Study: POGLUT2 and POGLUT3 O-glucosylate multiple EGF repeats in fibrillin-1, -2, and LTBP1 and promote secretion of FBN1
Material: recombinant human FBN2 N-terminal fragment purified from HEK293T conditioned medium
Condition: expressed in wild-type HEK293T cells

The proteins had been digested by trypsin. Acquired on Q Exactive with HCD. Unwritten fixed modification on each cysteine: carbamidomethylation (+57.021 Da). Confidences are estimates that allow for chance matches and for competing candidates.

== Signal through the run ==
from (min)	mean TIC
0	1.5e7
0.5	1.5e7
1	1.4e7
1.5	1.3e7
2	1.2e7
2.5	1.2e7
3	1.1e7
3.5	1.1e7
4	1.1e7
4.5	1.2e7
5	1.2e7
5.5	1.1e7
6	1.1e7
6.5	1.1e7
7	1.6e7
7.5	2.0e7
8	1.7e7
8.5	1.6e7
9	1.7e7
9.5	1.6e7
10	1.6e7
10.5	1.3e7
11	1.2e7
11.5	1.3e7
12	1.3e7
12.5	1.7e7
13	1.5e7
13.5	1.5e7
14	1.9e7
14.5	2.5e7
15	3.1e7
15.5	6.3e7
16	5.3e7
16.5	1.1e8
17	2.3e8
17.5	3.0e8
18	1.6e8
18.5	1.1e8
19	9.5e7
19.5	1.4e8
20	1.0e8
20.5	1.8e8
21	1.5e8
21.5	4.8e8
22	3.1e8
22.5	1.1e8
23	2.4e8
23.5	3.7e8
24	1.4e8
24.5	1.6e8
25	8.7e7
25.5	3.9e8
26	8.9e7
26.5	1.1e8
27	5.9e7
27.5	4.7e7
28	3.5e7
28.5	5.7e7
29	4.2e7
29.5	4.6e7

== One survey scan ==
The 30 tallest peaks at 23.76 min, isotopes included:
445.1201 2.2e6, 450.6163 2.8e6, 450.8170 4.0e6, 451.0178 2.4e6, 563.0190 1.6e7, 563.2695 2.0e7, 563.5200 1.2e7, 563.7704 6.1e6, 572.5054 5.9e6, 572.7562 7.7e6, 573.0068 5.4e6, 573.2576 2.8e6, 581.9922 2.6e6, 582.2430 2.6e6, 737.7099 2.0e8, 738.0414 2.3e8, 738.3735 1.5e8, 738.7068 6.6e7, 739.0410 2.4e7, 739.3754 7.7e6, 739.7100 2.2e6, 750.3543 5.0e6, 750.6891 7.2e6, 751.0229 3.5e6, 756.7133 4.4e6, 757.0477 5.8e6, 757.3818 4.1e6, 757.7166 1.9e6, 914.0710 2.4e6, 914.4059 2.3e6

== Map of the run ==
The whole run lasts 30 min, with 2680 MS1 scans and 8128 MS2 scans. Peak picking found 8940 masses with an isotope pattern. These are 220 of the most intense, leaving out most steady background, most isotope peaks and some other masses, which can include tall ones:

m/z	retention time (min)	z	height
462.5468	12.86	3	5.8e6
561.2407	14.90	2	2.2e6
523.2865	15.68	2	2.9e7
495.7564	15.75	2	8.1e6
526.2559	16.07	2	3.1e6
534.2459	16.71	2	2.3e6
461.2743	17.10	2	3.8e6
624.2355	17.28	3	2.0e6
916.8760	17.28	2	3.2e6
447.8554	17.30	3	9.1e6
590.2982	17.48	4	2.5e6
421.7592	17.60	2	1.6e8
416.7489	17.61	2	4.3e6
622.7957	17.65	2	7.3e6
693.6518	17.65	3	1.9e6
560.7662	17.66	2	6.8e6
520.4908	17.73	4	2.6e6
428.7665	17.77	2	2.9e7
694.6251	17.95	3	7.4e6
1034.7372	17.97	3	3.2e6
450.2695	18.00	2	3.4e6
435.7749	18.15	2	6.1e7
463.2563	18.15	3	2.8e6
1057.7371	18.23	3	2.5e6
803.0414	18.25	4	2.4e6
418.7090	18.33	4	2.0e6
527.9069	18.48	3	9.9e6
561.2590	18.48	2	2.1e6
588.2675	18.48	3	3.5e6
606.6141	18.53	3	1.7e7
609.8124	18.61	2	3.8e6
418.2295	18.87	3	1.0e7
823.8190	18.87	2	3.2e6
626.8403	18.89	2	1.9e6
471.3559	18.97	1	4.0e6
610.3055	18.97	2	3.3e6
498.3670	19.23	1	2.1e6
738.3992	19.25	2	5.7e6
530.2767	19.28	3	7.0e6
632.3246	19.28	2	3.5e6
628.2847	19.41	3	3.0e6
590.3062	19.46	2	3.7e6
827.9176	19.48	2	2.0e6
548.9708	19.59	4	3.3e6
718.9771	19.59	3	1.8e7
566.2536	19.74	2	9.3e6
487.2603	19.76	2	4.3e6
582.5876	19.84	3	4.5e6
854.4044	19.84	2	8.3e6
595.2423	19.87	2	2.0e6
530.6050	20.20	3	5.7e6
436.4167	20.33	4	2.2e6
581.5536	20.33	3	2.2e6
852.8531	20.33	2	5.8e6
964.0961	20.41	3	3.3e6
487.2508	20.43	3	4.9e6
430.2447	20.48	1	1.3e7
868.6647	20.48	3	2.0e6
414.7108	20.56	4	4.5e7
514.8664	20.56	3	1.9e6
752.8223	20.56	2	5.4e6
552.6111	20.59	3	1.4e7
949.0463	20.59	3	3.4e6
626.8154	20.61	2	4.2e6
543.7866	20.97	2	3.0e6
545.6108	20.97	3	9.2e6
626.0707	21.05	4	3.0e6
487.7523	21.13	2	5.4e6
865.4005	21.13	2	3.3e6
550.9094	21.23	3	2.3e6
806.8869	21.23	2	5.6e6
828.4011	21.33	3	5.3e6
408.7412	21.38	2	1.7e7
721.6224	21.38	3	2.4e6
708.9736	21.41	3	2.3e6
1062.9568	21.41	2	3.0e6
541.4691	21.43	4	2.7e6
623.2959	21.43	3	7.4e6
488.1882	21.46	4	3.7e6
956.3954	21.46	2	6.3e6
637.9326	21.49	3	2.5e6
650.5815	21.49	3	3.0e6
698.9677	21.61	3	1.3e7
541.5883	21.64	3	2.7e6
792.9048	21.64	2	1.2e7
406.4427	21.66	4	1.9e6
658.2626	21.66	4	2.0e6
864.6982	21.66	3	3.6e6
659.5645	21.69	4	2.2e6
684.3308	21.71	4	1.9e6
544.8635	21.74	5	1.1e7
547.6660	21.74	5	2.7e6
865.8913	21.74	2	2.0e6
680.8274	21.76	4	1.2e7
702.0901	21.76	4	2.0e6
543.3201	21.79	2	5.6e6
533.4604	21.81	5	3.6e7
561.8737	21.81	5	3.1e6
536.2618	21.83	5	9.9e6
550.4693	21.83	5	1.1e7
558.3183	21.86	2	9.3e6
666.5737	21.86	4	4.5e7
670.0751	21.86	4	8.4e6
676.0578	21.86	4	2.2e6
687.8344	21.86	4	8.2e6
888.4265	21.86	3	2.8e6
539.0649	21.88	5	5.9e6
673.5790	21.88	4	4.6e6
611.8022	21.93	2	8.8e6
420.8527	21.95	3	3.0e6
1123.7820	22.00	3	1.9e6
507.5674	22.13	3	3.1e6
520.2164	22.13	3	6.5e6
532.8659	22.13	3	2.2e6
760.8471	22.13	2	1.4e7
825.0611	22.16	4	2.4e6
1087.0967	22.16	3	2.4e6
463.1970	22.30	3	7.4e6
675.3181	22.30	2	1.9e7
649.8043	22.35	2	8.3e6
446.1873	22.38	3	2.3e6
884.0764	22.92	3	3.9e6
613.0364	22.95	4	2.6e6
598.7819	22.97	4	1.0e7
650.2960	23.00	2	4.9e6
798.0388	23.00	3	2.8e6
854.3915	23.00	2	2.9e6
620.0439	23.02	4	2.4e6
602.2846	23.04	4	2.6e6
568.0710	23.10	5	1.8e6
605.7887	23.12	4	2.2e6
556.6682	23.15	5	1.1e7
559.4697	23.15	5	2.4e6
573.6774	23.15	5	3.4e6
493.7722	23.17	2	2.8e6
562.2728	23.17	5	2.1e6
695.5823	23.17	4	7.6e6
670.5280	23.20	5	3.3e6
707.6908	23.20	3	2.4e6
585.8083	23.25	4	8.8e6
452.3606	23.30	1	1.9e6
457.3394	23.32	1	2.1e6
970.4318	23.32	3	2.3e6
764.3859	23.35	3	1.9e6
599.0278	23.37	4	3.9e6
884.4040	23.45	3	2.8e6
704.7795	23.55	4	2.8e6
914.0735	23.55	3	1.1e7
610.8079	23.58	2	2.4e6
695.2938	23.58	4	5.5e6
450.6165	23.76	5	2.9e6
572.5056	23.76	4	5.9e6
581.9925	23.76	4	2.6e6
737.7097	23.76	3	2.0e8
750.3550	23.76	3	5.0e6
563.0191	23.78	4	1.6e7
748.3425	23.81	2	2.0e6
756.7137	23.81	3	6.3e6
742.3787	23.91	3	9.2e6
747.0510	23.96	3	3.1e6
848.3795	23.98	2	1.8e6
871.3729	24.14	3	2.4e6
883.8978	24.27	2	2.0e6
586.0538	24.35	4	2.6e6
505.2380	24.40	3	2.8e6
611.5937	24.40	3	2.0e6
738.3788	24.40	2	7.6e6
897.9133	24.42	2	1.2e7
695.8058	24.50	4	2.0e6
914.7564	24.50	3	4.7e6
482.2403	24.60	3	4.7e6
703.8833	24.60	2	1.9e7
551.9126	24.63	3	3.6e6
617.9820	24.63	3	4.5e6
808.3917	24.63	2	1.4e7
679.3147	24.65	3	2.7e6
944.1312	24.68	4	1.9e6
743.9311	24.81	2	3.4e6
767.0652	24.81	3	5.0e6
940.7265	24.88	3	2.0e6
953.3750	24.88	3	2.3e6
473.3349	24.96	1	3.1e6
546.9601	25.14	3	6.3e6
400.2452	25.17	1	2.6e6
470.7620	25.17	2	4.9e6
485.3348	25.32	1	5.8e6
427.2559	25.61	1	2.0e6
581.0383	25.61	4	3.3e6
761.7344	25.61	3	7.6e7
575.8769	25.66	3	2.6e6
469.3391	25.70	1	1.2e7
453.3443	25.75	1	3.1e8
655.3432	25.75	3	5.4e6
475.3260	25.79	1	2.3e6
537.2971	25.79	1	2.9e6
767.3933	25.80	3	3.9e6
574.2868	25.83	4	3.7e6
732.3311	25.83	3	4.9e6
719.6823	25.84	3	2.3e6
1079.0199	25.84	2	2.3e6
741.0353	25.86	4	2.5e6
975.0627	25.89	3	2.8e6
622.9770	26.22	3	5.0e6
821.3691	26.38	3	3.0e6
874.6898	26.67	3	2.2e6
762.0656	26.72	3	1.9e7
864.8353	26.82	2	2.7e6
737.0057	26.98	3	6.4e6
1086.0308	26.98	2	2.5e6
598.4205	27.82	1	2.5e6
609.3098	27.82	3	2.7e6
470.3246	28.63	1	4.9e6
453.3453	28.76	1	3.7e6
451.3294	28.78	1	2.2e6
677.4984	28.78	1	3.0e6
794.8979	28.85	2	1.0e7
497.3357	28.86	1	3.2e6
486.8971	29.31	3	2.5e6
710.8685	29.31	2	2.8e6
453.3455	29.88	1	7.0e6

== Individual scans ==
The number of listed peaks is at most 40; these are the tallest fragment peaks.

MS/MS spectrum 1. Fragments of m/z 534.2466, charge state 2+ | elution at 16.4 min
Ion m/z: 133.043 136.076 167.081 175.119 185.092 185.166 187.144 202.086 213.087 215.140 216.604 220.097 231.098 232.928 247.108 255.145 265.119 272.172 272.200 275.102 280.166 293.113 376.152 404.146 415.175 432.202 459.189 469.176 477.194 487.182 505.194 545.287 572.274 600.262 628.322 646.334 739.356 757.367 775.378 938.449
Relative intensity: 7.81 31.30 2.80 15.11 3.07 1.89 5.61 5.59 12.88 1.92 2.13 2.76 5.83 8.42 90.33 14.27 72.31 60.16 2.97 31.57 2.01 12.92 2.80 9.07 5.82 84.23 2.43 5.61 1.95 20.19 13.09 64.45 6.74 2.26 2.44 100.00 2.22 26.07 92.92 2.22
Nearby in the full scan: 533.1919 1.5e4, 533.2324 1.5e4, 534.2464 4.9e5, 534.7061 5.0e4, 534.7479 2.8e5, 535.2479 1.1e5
Best hit: EYETLCPR, probability 0.99
Peak assignments: y5 (646.334); y6 (775.378); y3 (432.202); a2 (265.119); y4 (545.287); y2 (272.172); b2-H2O (275.102); Y immonium (136.076); y6-H2O (757.367); y1 (175.119); y2-NH3 (255.145); b4-H2O (505.194); b2 (293.113); internal ET-H2O (213.087); b3-H2O (404.146); C(cam) immonium (133.043); internal ET (231.098); y3-NH3 (415.175); internal TL-CO (187.144); y5-H2O (628.322); y7 (938.449); internal TL (215.140)

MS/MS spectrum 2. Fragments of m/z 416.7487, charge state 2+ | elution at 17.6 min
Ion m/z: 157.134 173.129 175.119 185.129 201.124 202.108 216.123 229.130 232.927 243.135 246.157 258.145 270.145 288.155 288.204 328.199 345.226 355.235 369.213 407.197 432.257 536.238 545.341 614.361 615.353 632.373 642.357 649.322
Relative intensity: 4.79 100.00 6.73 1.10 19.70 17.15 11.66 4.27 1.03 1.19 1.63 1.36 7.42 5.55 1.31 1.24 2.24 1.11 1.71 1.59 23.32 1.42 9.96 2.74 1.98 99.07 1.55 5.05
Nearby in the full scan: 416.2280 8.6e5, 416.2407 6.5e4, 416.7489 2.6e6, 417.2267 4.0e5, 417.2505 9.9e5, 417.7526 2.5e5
Best hit: SISISVAR, probability 0.99
Peak assignments: a2 (173.129); y6 (632.373); y4 (432.257); b2 (201.124); y5 (545.341); b3-H2O (270.145); y1 (175.119); b3 (288.155); y2-NH3 (229.130); y6-H2O (614.361); y3 (345.226); y6-NH3 (615.353); y2 (246.157); internal SVA (258.145); y3-NH3 (328.199)

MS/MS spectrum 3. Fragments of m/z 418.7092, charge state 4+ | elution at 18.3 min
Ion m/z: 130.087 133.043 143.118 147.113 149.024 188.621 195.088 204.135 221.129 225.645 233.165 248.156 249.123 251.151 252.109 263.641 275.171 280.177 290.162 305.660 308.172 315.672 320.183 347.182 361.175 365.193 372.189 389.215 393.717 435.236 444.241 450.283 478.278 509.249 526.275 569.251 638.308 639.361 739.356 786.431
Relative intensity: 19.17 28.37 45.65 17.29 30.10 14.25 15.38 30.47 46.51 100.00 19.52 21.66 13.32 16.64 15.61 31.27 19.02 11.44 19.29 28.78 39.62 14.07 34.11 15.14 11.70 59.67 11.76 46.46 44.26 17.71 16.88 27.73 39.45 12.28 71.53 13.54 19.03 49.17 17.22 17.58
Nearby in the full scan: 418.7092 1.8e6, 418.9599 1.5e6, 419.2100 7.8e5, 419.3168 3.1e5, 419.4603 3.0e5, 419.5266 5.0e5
Best hit: GLHGICM(ox)TFLHNAGK, probability 0.99
Peak assignments: y5 (526.275); b4 (365.193); y6 (639.361); internal TF-CO (221.129); y4 (389.215); a2 (143.118); y7^2 (393.717); b3 (308.172); b5 (478.278); y6^2 (320.183); y5^2 (263.641); y2 (204.135); C(cam) immonium (133.043); a5 (450.283); b3-H2O (290.162); y1-NH3 (130.087); b6 (638.308); y3 (275.171); y8-H2O^2 (435.236); y7 (786.431); y1 (147.113); y8^2 (444.241); internal LH (251.151); internal HN (252.109); internal HG (195.088); b4-H2O (347.182); internal TF (249.123); y4-NH3 (372.189); a3 (280.177)

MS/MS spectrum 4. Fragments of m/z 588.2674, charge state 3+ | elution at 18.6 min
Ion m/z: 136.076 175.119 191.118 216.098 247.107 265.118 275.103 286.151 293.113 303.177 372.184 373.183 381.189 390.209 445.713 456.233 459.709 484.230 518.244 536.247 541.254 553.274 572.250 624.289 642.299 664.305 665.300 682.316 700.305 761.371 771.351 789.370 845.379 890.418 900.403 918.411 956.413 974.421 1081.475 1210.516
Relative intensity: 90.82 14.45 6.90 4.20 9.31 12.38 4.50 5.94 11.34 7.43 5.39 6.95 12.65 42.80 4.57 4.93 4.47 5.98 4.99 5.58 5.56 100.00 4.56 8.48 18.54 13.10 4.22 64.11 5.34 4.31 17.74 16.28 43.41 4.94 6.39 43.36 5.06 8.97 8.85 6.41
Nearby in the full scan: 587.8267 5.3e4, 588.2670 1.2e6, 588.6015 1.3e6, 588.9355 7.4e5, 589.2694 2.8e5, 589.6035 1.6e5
Best hit: FAQHGTFEYEYSQR, probability 0.99
Peak assignments: y4 (553.274); Y immonium (136.076); y5 (682.316); y6 (845.379); b8 (918.411); y3 (390.209); b6 (642.299); b7-H2O (771.351); b7 (789.370); y1 (175.119); y5-H2O (664.305); internal EY-CO (265.118); internal EY (293.113); y7 (974.421); b9 (1081.475); b6-H2O (624.289); y2 (303.177); y3-NH3 (373.183); a2 (191.118); b10 (1210.516); b8-H2O (900.403); b4 (484.230); y2-NH3 (286.151); y4-NH3 (536.247); b5 (541.254); y11-NH3^2 (700.305); y7-H2O (956.413); a8 (890.418); a4 (456.233); internal EY-H2O (275.103); b8^2 (459.709); a7 (761.371); internal SQ (216.098)

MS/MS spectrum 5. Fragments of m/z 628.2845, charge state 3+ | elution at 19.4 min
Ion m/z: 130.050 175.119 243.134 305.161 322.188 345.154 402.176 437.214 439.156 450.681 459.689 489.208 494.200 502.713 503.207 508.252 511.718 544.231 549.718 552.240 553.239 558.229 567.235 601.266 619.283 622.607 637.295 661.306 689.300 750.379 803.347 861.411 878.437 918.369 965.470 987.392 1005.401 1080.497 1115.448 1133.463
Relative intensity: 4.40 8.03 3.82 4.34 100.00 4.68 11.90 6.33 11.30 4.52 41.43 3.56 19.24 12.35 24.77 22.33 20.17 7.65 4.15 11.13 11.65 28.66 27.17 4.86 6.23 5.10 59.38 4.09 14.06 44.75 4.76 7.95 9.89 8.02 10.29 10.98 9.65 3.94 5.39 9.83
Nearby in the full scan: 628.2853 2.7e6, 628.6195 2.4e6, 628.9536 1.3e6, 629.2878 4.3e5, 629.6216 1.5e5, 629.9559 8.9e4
Best hit: (ac)-SGDHLHNDSQIEADFR, probability 0.99
Peak assignments: y2 (322.188); y5 (637.295); y6 (750.379); b8^2 (459.689); b10-H2O^2 (558.229); b10^2 (567.235); b9^2 (503.207); y4 (508.252); b9-H2O^2 (494.200); b6 (689.300); b7^2 (402.176); b4 (439.156); b5 (552.240); b9-H2O (987.392); y8 (965.470); y7 (878.437); b10 (1133.463); b9 (1005.401); y1 (175.119); b8 (918.369); y7-NH3 (861.411); y3 (437.214); y5-H2O (619.283); b10-H2O (1115.448); precursor-NH3^3 (622.607); b7 (803.347); b6^2 (345.154); b8-H2O^2 (450.681); b1 (130.050); y2-NH3 (305.161); a6 (661.306); y9 (1080.497); internal IE (243.134)

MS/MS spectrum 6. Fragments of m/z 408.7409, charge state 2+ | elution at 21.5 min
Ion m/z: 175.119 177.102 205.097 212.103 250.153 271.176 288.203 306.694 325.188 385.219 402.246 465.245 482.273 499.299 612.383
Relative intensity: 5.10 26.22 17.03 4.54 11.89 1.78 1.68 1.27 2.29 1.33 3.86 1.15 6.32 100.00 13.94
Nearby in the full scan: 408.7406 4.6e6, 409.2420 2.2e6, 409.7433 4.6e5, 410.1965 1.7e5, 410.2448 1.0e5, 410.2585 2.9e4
Best hit: GFIPNIR, probability 0.99
Peak assignments: y4 (499.299); a2 (177.102); b2 (205.097); y5 (612.383); y4^2 (250.153); y4-NH3 (482.273); y1 (175.119); internal PN (212.103); y3 (402.246); internal IPN (325.188); y2-NH3 (271.176); y2 (288.203); y3-NH3 (385.219); y5^2 (306.694)

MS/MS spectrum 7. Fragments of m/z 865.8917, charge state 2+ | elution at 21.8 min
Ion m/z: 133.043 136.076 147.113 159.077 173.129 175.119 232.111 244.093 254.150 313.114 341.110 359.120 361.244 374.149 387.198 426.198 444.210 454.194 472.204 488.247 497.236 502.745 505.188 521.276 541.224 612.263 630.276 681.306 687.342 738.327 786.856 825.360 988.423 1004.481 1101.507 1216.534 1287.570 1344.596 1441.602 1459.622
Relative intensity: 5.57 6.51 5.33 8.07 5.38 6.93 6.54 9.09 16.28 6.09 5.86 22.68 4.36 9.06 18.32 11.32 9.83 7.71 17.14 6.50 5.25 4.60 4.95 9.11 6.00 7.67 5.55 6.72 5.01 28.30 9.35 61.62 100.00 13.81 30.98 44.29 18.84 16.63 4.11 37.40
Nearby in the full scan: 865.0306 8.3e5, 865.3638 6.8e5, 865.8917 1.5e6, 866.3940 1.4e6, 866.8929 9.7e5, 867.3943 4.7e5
Best hit: ASLN(deam)GADIYSGCCTLK, probability 0.99
Peak assignments: y8 (988.423); y7 (825.360); y10 (1216.534); y13 (1459.622); y9 (1101.507); y6 (738.327); internal N(deam)GAD (359.120); y11 (1287.570); y12 (1344.596); b3-H2O (254.150); b5-H2O (426.198); b5 (444.210); y14^2 (786.856); y4 (521.276); internal N(deam)GA (244.093); b2 (159.077); b7-H2O (612.263); y5 (681.306); Y immonium (136.076); C(cam) immonium (133.043); b7 (630.276); y1 (147.113); b6-H2O (497.236); y3 (361.244); y13-H2O (1441.602)

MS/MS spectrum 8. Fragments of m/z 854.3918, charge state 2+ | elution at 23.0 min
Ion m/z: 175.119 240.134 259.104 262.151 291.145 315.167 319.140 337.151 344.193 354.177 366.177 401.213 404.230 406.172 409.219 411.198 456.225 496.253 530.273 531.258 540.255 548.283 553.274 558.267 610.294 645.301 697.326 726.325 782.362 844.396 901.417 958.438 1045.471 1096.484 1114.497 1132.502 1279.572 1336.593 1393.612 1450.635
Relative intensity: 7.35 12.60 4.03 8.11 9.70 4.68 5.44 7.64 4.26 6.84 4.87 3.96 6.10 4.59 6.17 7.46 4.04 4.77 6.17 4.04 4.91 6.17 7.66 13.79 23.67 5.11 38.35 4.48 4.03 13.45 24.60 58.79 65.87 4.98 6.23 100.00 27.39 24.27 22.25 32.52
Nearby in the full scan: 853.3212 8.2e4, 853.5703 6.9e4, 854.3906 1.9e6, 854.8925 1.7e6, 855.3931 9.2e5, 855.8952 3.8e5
Best hit: GSLGGGFSSGGFSGGSFSR, probability 0.99
Peak assignments: y12 (1132.502); y11 (1045.471); y10 (958.438); y7 (697.326); y16 (1450.635); y13 (1279.572); y9 (901.417); y14 (1336.593); y6 (610.294); y15 (1393.612); b7-H2O (558.267); y8 (844.396); b3-H2O (240.134); y2 (262.151); y5 (553.274); b6-H2O (411.198); y1 (175.119); b5-H2O (354.177); y12-H2O (1114.497); y3 (409.219); internal GGGF (319.140); b8-H2O (645.301); y4 (496.253); b4 (315.167); y17^2 (782.362)

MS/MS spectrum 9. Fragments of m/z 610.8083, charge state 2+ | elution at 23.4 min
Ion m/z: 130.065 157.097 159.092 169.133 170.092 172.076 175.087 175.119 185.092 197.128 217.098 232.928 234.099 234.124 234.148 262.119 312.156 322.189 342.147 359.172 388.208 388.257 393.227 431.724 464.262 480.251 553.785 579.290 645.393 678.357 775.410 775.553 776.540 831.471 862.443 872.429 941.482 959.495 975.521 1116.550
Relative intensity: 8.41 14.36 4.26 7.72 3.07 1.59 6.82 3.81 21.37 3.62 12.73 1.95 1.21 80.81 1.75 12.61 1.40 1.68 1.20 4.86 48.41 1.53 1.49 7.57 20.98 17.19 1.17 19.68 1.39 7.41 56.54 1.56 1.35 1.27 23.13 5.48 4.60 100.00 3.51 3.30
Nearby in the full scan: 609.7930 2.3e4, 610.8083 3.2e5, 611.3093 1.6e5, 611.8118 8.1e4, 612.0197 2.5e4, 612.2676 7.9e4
Best hit: NFPSPVDAAFR, probability 0.99
Peak assignments: y9 (959.495); a2 (234.124); y7 (775.410); y7^2 (388.208); y8 (862.443); internal PS (185.092); y4 (464.262); y5 (579.290); y9^2 (480.251); internal PS-CO (157.097); b2 (262.119); internal PV-CO (169.133); y8^2 (431.724); y6 (678.357); b3 (359.172); y9-H2O (941.482); y1 (175.119); internal PV (197.128); y2 (322.189); y3 (393.227); internal PVD (312.156); b3-NH3 (342.147); y10^2 (553.785)

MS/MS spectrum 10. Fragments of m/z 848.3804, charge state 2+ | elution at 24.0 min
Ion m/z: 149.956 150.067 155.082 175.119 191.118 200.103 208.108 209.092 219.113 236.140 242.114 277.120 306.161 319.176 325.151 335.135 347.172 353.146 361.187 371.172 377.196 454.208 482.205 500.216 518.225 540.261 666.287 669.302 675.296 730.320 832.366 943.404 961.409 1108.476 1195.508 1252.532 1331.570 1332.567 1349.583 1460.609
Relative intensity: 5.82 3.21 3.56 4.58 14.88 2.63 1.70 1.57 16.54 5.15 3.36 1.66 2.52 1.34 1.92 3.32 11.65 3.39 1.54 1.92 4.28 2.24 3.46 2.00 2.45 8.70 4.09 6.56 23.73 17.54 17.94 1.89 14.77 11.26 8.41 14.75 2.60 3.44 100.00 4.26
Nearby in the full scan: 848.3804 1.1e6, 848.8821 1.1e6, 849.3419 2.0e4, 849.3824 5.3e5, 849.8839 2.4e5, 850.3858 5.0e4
Best hit: FAQPGSFEYEYAMR, probability 0.99
Peak assignments: y11 (1349.583); y11^2 (675.296); y6 (832.366); y12-H2O^2 (730.320); b2 (219.113); a2 (191.118); y7 (961.409); y10 (1252.532); b3 (347.172); y8 (1108.476); y4 (540.261); y9 (1195.508); y5 (669.302); y1 (175.119); y3 (377.196); y12-NH3 (1460.609); y11-H2O^2 (666.287); internal PG (155.082); y11-NH3 (1332.567); internal PGS (242.114); internal AQ (200.103); y11-H2O (1331.570); y2 (306.161); internal PGSFE (518.225); y7-H2O (943.404); internal FE (277.120); a3 (319.176)

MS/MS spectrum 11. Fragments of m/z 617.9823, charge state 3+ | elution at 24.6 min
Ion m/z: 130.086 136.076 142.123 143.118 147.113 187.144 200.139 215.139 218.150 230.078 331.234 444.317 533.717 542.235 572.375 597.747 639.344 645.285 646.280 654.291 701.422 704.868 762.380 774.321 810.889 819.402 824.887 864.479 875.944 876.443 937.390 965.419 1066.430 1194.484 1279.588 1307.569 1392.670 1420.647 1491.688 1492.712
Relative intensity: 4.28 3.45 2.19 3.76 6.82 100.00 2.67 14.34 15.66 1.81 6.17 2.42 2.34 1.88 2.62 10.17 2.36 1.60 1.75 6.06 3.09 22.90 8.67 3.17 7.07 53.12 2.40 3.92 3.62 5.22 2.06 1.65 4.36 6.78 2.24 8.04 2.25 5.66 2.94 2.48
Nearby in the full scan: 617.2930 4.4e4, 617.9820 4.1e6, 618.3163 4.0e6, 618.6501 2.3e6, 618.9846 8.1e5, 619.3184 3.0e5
Best hit: TLNDMRQEYEQLIAK, probability 0.99
Peak assignments: a2 (187.144); y13^2 (819.402); y11^2 (704.868); y2 (218.150); b2 (215.139); y12^2 (762.380); y13-NH3^2 (810.889); y1 (147.113); y3 (331.234); y14^2+i (876.443); y1-NH3 (130.086); y7 (864.479); y14^2 (875.944); Y immonium (136.076); y6 (701.422); y2-H2O (200.139); y5 (572.375); y4 (444.317); y10^2 (639.344); internal ND (230.078)

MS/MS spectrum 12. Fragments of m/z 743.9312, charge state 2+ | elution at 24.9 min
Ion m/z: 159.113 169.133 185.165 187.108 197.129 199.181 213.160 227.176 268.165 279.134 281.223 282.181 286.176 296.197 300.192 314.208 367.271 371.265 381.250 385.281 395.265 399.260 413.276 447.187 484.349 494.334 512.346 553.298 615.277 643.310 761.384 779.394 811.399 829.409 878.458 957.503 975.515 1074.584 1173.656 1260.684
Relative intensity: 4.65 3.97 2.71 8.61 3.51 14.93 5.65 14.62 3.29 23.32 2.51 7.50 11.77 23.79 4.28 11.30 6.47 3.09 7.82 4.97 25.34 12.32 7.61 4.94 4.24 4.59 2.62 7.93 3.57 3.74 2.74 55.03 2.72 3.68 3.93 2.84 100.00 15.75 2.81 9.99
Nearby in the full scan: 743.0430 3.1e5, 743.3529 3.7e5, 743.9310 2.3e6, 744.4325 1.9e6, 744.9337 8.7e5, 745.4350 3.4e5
Best hit: LLSVVPVPEGYSVK, probability 0.99
Peak assignments: y9 (975.515); y7 (779.394); b4-H2O (395.265); b3-H2O (296.197); y10 (1074.584); a2 (199.181); b2 (227.176); internal LSVV (399.260); internal SVV (286.176); b3 (314.208); y12 (1260.684); internal SV (187.108); y5 (553.298); b4 (413.276); internal LSV-H2O (282.181); a4 (385.281); internal PEGY (447.187); internal SV-CO (159.113); b5-H2O (494.334); internal LSV (300.192); a5 (484.349); internal VP-CO (169.133); y8 (878.458); internal PVPEGY (643.310); internal VP (197.129); internal SVV-H2O (268.165); y9-H2O (957.503); y11 (1173.656); y7-H2O (761.384); b5 (512.346)

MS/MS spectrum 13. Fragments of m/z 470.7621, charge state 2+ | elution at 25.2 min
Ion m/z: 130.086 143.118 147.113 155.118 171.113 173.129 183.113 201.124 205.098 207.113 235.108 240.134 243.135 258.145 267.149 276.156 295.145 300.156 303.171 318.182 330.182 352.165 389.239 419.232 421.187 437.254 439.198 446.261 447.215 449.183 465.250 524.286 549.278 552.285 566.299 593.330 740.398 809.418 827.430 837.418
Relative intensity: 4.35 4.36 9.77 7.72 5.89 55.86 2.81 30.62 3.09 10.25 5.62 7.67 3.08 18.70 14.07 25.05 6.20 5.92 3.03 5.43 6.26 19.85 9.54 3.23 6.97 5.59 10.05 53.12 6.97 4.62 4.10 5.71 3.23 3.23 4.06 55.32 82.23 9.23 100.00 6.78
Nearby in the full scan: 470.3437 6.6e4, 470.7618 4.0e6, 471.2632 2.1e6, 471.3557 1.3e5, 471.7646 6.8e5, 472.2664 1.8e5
Best hit: LSFFGLEK, probability 0.99
Peak assignments: y7 (827.430); y6 (740.398); a2 (173.129); y5 (593.330); y4 (446.261); b2 (201.124); y2 (276.156); internal FFG (352.165); y2-H2O (258.145); internal FF-CO (267.149); internal SF-CO (207.113); internal SFFG (439.198); y1 (147.113); y3 (389.239); y7-H2O (809.418); b3-H2O (330.182); internal FF (295.145); internal GLE (300.156); internal GL (171.113); a5 (524.286); internal SF (235.108); internal FGL (318.182); internal GL-CO (143.118); y1-NH3 (130.086); internal FFGL (465.250); b5 (552.285); internal FG (205.098); internal LE (243.135); b2-H2O (183.113)

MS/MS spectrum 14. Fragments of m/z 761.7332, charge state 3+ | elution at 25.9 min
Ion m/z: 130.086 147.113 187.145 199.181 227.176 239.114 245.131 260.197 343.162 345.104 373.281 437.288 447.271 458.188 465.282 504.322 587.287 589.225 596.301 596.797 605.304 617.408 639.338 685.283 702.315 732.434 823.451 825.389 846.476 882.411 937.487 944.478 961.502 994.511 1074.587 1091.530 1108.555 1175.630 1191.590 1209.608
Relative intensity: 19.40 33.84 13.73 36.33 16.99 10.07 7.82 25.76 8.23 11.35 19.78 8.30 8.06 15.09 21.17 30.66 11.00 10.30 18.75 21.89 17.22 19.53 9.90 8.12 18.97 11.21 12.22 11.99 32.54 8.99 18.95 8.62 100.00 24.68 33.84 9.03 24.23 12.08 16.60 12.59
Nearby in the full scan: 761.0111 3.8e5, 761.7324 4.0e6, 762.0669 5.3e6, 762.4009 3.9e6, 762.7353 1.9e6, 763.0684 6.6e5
Best hit: IITHPNFNGNTLDNDIMLIK, probability 0.99
Peak assignments: y8 (961.502); a2 (199.181); y1 (147.113); y9 (1074.587); y7 (846.476); y4 (504.322); y2 (260.197); b9 (994.511); b10 (1108.555); b11-NH3^2 (596.797); b4 (465.282); y3 (373.281); y5 (617.408); y1-NH3 (130.086); b8 (937.487); b11-H2O^2 (596.301); b11^2 (605.304); b2 (227.176); b11-H2O (1191.590); internal LDND (458.188); y3^2 (187.145); b11 (1209.608); b7 (823.451); y10 (1175.630); b15-NH3^2 (825.389); internal DND (345.104); y6 (732.434); internal TH (239.114); b10-NH3 (1091.530); y8-NH3 (944.478); a4 (437.288); internal LDN (343.162); b4-H2O (447.271); internal IM (245.131)

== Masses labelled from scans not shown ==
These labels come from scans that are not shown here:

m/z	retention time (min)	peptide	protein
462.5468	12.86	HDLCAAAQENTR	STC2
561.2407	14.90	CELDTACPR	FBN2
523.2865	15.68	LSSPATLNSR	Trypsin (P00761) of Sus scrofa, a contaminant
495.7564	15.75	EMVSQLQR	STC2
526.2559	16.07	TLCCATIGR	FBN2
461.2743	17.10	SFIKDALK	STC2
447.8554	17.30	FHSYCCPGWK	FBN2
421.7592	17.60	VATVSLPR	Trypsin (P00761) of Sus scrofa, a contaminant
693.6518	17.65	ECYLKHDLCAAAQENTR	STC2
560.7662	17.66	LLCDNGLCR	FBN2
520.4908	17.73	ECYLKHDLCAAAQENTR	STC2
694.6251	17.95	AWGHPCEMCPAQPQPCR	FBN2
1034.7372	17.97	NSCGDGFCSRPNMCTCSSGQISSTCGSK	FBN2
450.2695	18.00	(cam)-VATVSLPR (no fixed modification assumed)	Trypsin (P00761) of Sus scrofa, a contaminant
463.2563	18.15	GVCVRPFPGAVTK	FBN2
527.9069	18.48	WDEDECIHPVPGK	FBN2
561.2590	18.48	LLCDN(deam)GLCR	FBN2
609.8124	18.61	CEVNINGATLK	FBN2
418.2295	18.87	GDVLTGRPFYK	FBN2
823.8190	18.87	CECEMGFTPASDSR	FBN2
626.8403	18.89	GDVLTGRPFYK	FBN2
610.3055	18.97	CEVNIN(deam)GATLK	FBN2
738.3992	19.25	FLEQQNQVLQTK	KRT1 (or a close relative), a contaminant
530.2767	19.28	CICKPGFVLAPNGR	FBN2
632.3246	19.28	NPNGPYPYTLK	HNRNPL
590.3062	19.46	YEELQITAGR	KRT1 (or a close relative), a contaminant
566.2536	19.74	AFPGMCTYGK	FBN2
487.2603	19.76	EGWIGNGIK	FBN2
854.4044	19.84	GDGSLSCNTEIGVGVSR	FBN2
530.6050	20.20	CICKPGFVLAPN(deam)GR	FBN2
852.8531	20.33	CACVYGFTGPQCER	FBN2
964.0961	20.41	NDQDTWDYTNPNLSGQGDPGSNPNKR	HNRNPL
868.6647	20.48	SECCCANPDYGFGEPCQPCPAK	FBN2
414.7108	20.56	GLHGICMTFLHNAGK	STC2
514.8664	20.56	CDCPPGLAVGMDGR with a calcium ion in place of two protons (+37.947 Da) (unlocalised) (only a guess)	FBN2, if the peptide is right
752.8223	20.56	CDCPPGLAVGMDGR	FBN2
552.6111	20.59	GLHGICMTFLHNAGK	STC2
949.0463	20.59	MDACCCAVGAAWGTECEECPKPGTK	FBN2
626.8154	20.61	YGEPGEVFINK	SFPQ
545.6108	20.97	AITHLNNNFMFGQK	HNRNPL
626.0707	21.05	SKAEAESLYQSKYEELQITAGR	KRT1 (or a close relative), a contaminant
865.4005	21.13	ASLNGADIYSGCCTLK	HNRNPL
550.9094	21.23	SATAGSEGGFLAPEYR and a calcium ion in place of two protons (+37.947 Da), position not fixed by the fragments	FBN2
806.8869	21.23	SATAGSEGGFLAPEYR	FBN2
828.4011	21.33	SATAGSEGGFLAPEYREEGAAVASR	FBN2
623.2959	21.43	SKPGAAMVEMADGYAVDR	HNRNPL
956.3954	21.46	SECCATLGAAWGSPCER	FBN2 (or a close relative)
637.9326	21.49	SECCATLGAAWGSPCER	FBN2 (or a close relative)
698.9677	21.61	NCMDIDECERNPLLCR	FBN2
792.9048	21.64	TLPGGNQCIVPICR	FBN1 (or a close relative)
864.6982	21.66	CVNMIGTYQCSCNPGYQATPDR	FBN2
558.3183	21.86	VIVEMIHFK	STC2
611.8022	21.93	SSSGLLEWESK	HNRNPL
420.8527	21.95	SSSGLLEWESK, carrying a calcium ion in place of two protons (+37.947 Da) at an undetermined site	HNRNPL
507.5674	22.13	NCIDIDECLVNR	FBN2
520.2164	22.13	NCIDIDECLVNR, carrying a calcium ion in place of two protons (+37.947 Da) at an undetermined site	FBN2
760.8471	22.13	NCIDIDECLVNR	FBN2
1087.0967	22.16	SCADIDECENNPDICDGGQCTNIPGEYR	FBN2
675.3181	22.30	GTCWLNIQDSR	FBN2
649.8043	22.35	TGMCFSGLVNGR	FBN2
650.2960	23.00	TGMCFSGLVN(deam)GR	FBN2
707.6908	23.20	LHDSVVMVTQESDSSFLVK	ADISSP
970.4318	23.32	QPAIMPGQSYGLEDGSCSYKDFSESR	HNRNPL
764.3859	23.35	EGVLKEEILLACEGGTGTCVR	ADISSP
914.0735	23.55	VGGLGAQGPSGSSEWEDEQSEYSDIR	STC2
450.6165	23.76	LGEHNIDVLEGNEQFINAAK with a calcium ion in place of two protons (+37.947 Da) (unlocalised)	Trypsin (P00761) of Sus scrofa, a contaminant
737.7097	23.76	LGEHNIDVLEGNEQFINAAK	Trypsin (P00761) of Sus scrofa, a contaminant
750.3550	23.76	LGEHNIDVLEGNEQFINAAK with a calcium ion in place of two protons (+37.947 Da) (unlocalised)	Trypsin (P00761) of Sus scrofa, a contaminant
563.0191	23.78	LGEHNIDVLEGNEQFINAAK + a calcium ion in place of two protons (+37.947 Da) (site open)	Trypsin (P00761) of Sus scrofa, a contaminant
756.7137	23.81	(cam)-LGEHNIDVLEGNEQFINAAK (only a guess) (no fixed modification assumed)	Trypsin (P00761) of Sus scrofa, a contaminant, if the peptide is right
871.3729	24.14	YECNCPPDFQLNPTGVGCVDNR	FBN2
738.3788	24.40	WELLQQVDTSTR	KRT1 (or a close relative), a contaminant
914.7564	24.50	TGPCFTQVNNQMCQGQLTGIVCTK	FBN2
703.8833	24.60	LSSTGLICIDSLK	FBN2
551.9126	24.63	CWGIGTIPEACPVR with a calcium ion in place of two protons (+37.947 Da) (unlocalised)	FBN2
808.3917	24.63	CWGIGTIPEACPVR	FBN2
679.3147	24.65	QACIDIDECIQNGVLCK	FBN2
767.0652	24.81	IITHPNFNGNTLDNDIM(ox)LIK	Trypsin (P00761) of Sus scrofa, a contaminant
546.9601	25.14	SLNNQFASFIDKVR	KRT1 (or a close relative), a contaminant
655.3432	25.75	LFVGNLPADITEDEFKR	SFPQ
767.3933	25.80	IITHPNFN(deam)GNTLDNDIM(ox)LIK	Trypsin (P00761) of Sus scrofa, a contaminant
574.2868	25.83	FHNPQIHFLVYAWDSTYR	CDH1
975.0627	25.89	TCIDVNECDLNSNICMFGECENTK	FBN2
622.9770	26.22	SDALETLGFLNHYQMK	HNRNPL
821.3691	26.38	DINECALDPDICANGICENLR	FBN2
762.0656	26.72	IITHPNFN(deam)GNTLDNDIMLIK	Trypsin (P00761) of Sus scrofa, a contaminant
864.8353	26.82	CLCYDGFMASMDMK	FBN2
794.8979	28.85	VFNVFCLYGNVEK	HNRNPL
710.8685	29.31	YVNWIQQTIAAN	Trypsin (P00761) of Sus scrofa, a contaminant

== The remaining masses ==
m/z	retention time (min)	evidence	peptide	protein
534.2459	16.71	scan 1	EYETLCPR	FBN2
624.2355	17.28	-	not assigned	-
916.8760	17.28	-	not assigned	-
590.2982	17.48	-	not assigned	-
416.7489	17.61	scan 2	SISISVAR	KRT1 (or a close relative), a contaminant
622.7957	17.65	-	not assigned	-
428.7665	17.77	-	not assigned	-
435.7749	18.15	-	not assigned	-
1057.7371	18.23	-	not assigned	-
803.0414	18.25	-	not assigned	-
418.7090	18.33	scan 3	GLHGICM(ox)TFLHNAGK	STC2
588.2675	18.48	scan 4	FAQHGTFEYEYSQR	SFPQ
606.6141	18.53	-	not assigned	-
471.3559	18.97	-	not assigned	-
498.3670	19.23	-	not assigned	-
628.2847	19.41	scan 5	(ac)-SGDHLHNDSQIEADFR	TOP1
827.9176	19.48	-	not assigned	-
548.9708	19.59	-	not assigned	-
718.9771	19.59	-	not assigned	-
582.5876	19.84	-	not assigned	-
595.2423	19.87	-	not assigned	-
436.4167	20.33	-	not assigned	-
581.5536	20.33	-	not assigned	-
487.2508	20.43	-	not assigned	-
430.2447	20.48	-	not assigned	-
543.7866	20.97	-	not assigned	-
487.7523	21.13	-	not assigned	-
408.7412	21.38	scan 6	GFIPNIR	FBN1 (or a close relative)
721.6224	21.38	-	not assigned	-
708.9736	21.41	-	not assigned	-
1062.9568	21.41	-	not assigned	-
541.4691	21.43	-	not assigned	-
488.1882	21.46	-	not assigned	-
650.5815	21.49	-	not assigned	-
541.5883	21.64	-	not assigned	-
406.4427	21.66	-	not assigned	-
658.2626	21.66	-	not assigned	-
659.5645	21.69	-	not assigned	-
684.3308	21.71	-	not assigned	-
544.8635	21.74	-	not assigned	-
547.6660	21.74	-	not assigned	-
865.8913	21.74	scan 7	ASLN(deam)GADIYSGCCTLK	HNRNPL
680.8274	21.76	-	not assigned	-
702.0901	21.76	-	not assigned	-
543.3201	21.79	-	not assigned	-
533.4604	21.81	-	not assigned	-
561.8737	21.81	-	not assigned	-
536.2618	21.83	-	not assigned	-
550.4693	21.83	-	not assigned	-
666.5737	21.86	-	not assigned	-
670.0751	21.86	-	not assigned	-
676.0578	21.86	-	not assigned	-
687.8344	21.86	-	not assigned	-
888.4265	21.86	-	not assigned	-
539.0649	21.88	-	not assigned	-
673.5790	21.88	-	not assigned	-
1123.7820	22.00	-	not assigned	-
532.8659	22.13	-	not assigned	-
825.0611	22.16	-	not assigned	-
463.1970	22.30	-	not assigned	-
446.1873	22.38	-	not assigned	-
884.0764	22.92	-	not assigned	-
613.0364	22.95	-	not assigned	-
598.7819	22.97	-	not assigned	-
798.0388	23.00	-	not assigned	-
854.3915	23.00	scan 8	GSLGGGFSSGGFSGGSFSR	KRT10 (or a close relative), a contaminant
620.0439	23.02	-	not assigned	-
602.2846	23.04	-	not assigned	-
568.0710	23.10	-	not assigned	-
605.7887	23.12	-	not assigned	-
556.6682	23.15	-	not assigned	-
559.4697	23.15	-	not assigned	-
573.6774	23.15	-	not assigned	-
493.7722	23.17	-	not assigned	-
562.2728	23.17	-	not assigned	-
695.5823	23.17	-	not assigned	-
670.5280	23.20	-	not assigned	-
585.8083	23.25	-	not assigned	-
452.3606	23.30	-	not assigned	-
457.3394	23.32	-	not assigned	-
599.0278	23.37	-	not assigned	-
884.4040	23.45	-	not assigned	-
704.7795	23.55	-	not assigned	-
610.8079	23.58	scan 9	NFPSPVDAAFR	HPX
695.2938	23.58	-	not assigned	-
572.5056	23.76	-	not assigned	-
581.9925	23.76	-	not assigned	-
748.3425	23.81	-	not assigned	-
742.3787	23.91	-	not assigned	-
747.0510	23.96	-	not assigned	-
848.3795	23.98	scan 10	FAQPGSFEYEYAMR	NONO
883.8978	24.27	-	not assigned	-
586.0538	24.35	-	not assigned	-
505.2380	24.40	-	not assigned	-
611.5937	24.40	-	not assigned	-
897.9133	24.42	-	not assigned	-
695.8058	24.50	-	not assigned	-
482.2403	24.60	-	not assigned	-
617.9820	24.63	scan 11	TLNDMRQEYEQLIAK	KRT9 (or a close relative), a contaminant
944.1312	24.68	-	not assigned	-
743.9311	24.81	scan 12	LLSVVPVPEGYSVK	ADISSP
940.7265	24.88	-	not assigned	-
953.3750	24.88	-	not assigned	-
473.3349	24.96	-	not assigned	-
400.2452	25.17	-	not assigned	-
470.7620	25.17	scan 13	LSFFGLEK	SLC39A10
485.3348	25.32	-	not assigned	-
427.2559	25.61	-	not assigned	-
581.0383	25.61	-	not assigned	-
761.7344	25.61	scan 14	IITHPNFNGNTLDNDIMLIK	Trypsin (P00761) of Sus scrofa, a contaminant
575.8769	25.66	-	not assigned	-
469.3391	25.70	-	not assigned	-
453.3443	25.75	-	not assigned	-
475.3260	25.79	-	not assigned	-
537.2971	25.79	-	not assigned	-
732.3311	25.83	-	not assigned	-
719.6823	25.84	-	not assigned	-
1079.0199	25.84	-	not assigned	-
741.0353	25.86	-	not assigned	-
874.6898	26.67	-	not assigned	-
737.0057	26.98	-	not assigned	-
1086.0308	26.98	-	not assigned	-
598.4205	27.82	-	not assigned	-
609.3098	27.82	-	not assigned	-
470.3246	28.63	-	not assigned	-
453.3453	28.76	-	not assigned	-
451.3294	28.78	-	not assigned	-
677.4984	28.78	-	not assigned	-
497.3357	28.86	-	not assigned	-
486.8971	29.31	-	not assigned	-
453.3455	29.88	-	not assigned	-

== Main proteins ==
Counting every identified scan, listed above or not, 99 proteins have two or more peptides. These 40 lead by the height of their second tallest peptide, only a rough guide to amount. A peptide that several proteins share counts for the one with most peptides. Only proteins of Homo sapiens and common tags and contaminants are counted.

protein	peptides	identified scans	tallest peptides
Trypsin (P00761, Sus scrofa), a common contaminant	11	280	2.3e8 1.6e8 9.5e7
Fibrillin-2 (FBN2, P35556)	67	582	1.9e7 1.9e7 1.4e7
Fibrillin-1 (FBN1, P35555)	8	32	1.7e7 1.2e7 1.2e6
Stanniocalcin-2 (STC2, O76061)	13	218	4.5e7 1.1e7 9.3e6
Heterogeneous nuclear ribonucleoprotein L (HNRNPL, P14866)	22	140	1.0e7 9.2e6 8.8e6
Keratin, type II cytoskeletal 1 (KRT1, P04264), a common contaminant	22	89	7.6e6 6.3e6 6.1e6
Splicing factor, proline- and glutamine-rich (SFPQ, P23246)	18	66	5.4e6 4.2e6 3.5e6
Keratin, type I cytoskeletal 10 (KRT10, P13645), a common contaminant	10	41	3.5e6 2.9e6 9.5e5
Adipose-secreted signaling protein (ADISSP, Q9GZN8)	8	29	3.4e6 2.4e6 1.9e6
Hemopexin (HPX, P02790)	16	45	2.4e6 1.8e6 1.7e6
Non-POU domain-containing octamer-binding protein (NONO, Q15233)	12	59	1.8e6 1.6e6 7.3e5
DNA topoisomerase 1 (TOP1, P11387)	19	40	3.0e6 1.6e6 9.7e5
Keratin, type I cytoskeletal 9 (KRT9, P35527), a common contaminant	14	46	4.5e6 1.3e6 8.3e5
ATP-dependent RNA helicase DHX15 (DHX15, O43143)	21	36	1.6e6 1.3e6 1.2e6
Keratin, type II cytoskeletal 2 epidermal (KRT2, P35908), a common contaminant	9	53	1.5e6 1.1e6 9.4e5
Actin, cytoplasmic 1 (ACTB, P60709) (or a close relative)	9	21	9.2e5 9.0e5 4.4e5
Zinc transporter ZIP10 (SLC39A10, Q9ULF5)	9	31	4.9e6 8.4e5 8.0e5
Legumain (LGMN, Q99538)	7	17	9.5e5 8.3e5 3.3e5
Splicing factor 3B subunit 3 (SF3B3, Q15393)	24	42	7.4e5 7.0e5 6.7e5
Glyceraldehyde-3-phosphate dehydrogenase (GAPDH, P04406)	8	17	7.2e5 6.8e5 3.8e5
Endoplasmic reticulum resident protein 44 (ERP44, Q9BS26)	11	24	8.0e5 6.7e5 6.3e5
Protein kinase C-binding protein NELL2 (NELL2, Q99435)	14	22	7.7e5 6.7e5 4.8e5
Cysteine-rich secretory protein LCCL domain-containing 1 (CRISPLD1, Q9H336)	7	12	7.4e5 6.5e5 5.6e5
dCTP pyrophosphatase 1 (DCTPP1, Q9H773)	6	7	8.8e5 6.5e5 2.6e5
Tubulin alpha-1A chain (TUBA1A, Q71U36) (or a close relative)	12	22	6.9e5 6.3e5 4.2e5
Keratin, type II cytoskeletal 5 (KRT5, P13647), a common contaminant	2	4	6.8e5 6.2e5
Albumin (ALB, P02769, Bos taurus), a common contaminant	14	24	8.9e5 5.9e5 4.9e5
Scaffold attachment factor B2 (SAFB2, Q14151)	11	16	7.7e5 5.7e5 4.0e5
Splicing factor 3B subunit 2 (SF3B2, Q13435)	9	17	5.7e5 5.4e5 5.0e5
ATP-dependent RNA helicase DDX42 (DDX42, Q86XP3)	19	22	5.2e5 5.0e5 3.8e5
Splicing factor 3B subunit 4 (SF3B4, Q15427)	2	5	1.0e6 4.8e5
Tubulin beta chain (TUBB, P07437) (or a close relative)	11	20	5.2e5 4.7e5 3.5e5
C1GALT1-specific chaperone 1 (C1GALT1C1, Q96EU7)	7	11	5.1e5 4.7e5 4.6e5
Elongation factor 1-alpha 1 (EEF1A1, P68104) (or a close relative)	6	10	6.0e5 4.5e5 4.5e5
Transcriptional repressor protein YY1 (YY1, P25490) (or a close relative)	2	4	4.4e5 4.3e5
Scaffold attachment factor B1 (SAFB, Q15424)	6	11	8.0e5 4.1e5 3.9e5
Splicing factor 3B subunit 1 (SF3B1, O75533)	15	21	4.1e5 3.5e5 3.3e5
Platelet-activating factor acetylhydrolase IB subunit alpha1 (PAFAH1B3, Q15102)	3	5	4.4e5 3.5e5 2.4e5
Nidogen-1 (NID1, P14543)	9	10	3.7e5 3.3e5 2.8e5
Dipeptidyl peptidase 9 (DPP9, Q86TI2)	7	8	3.4e5 3.0e5 1.6e5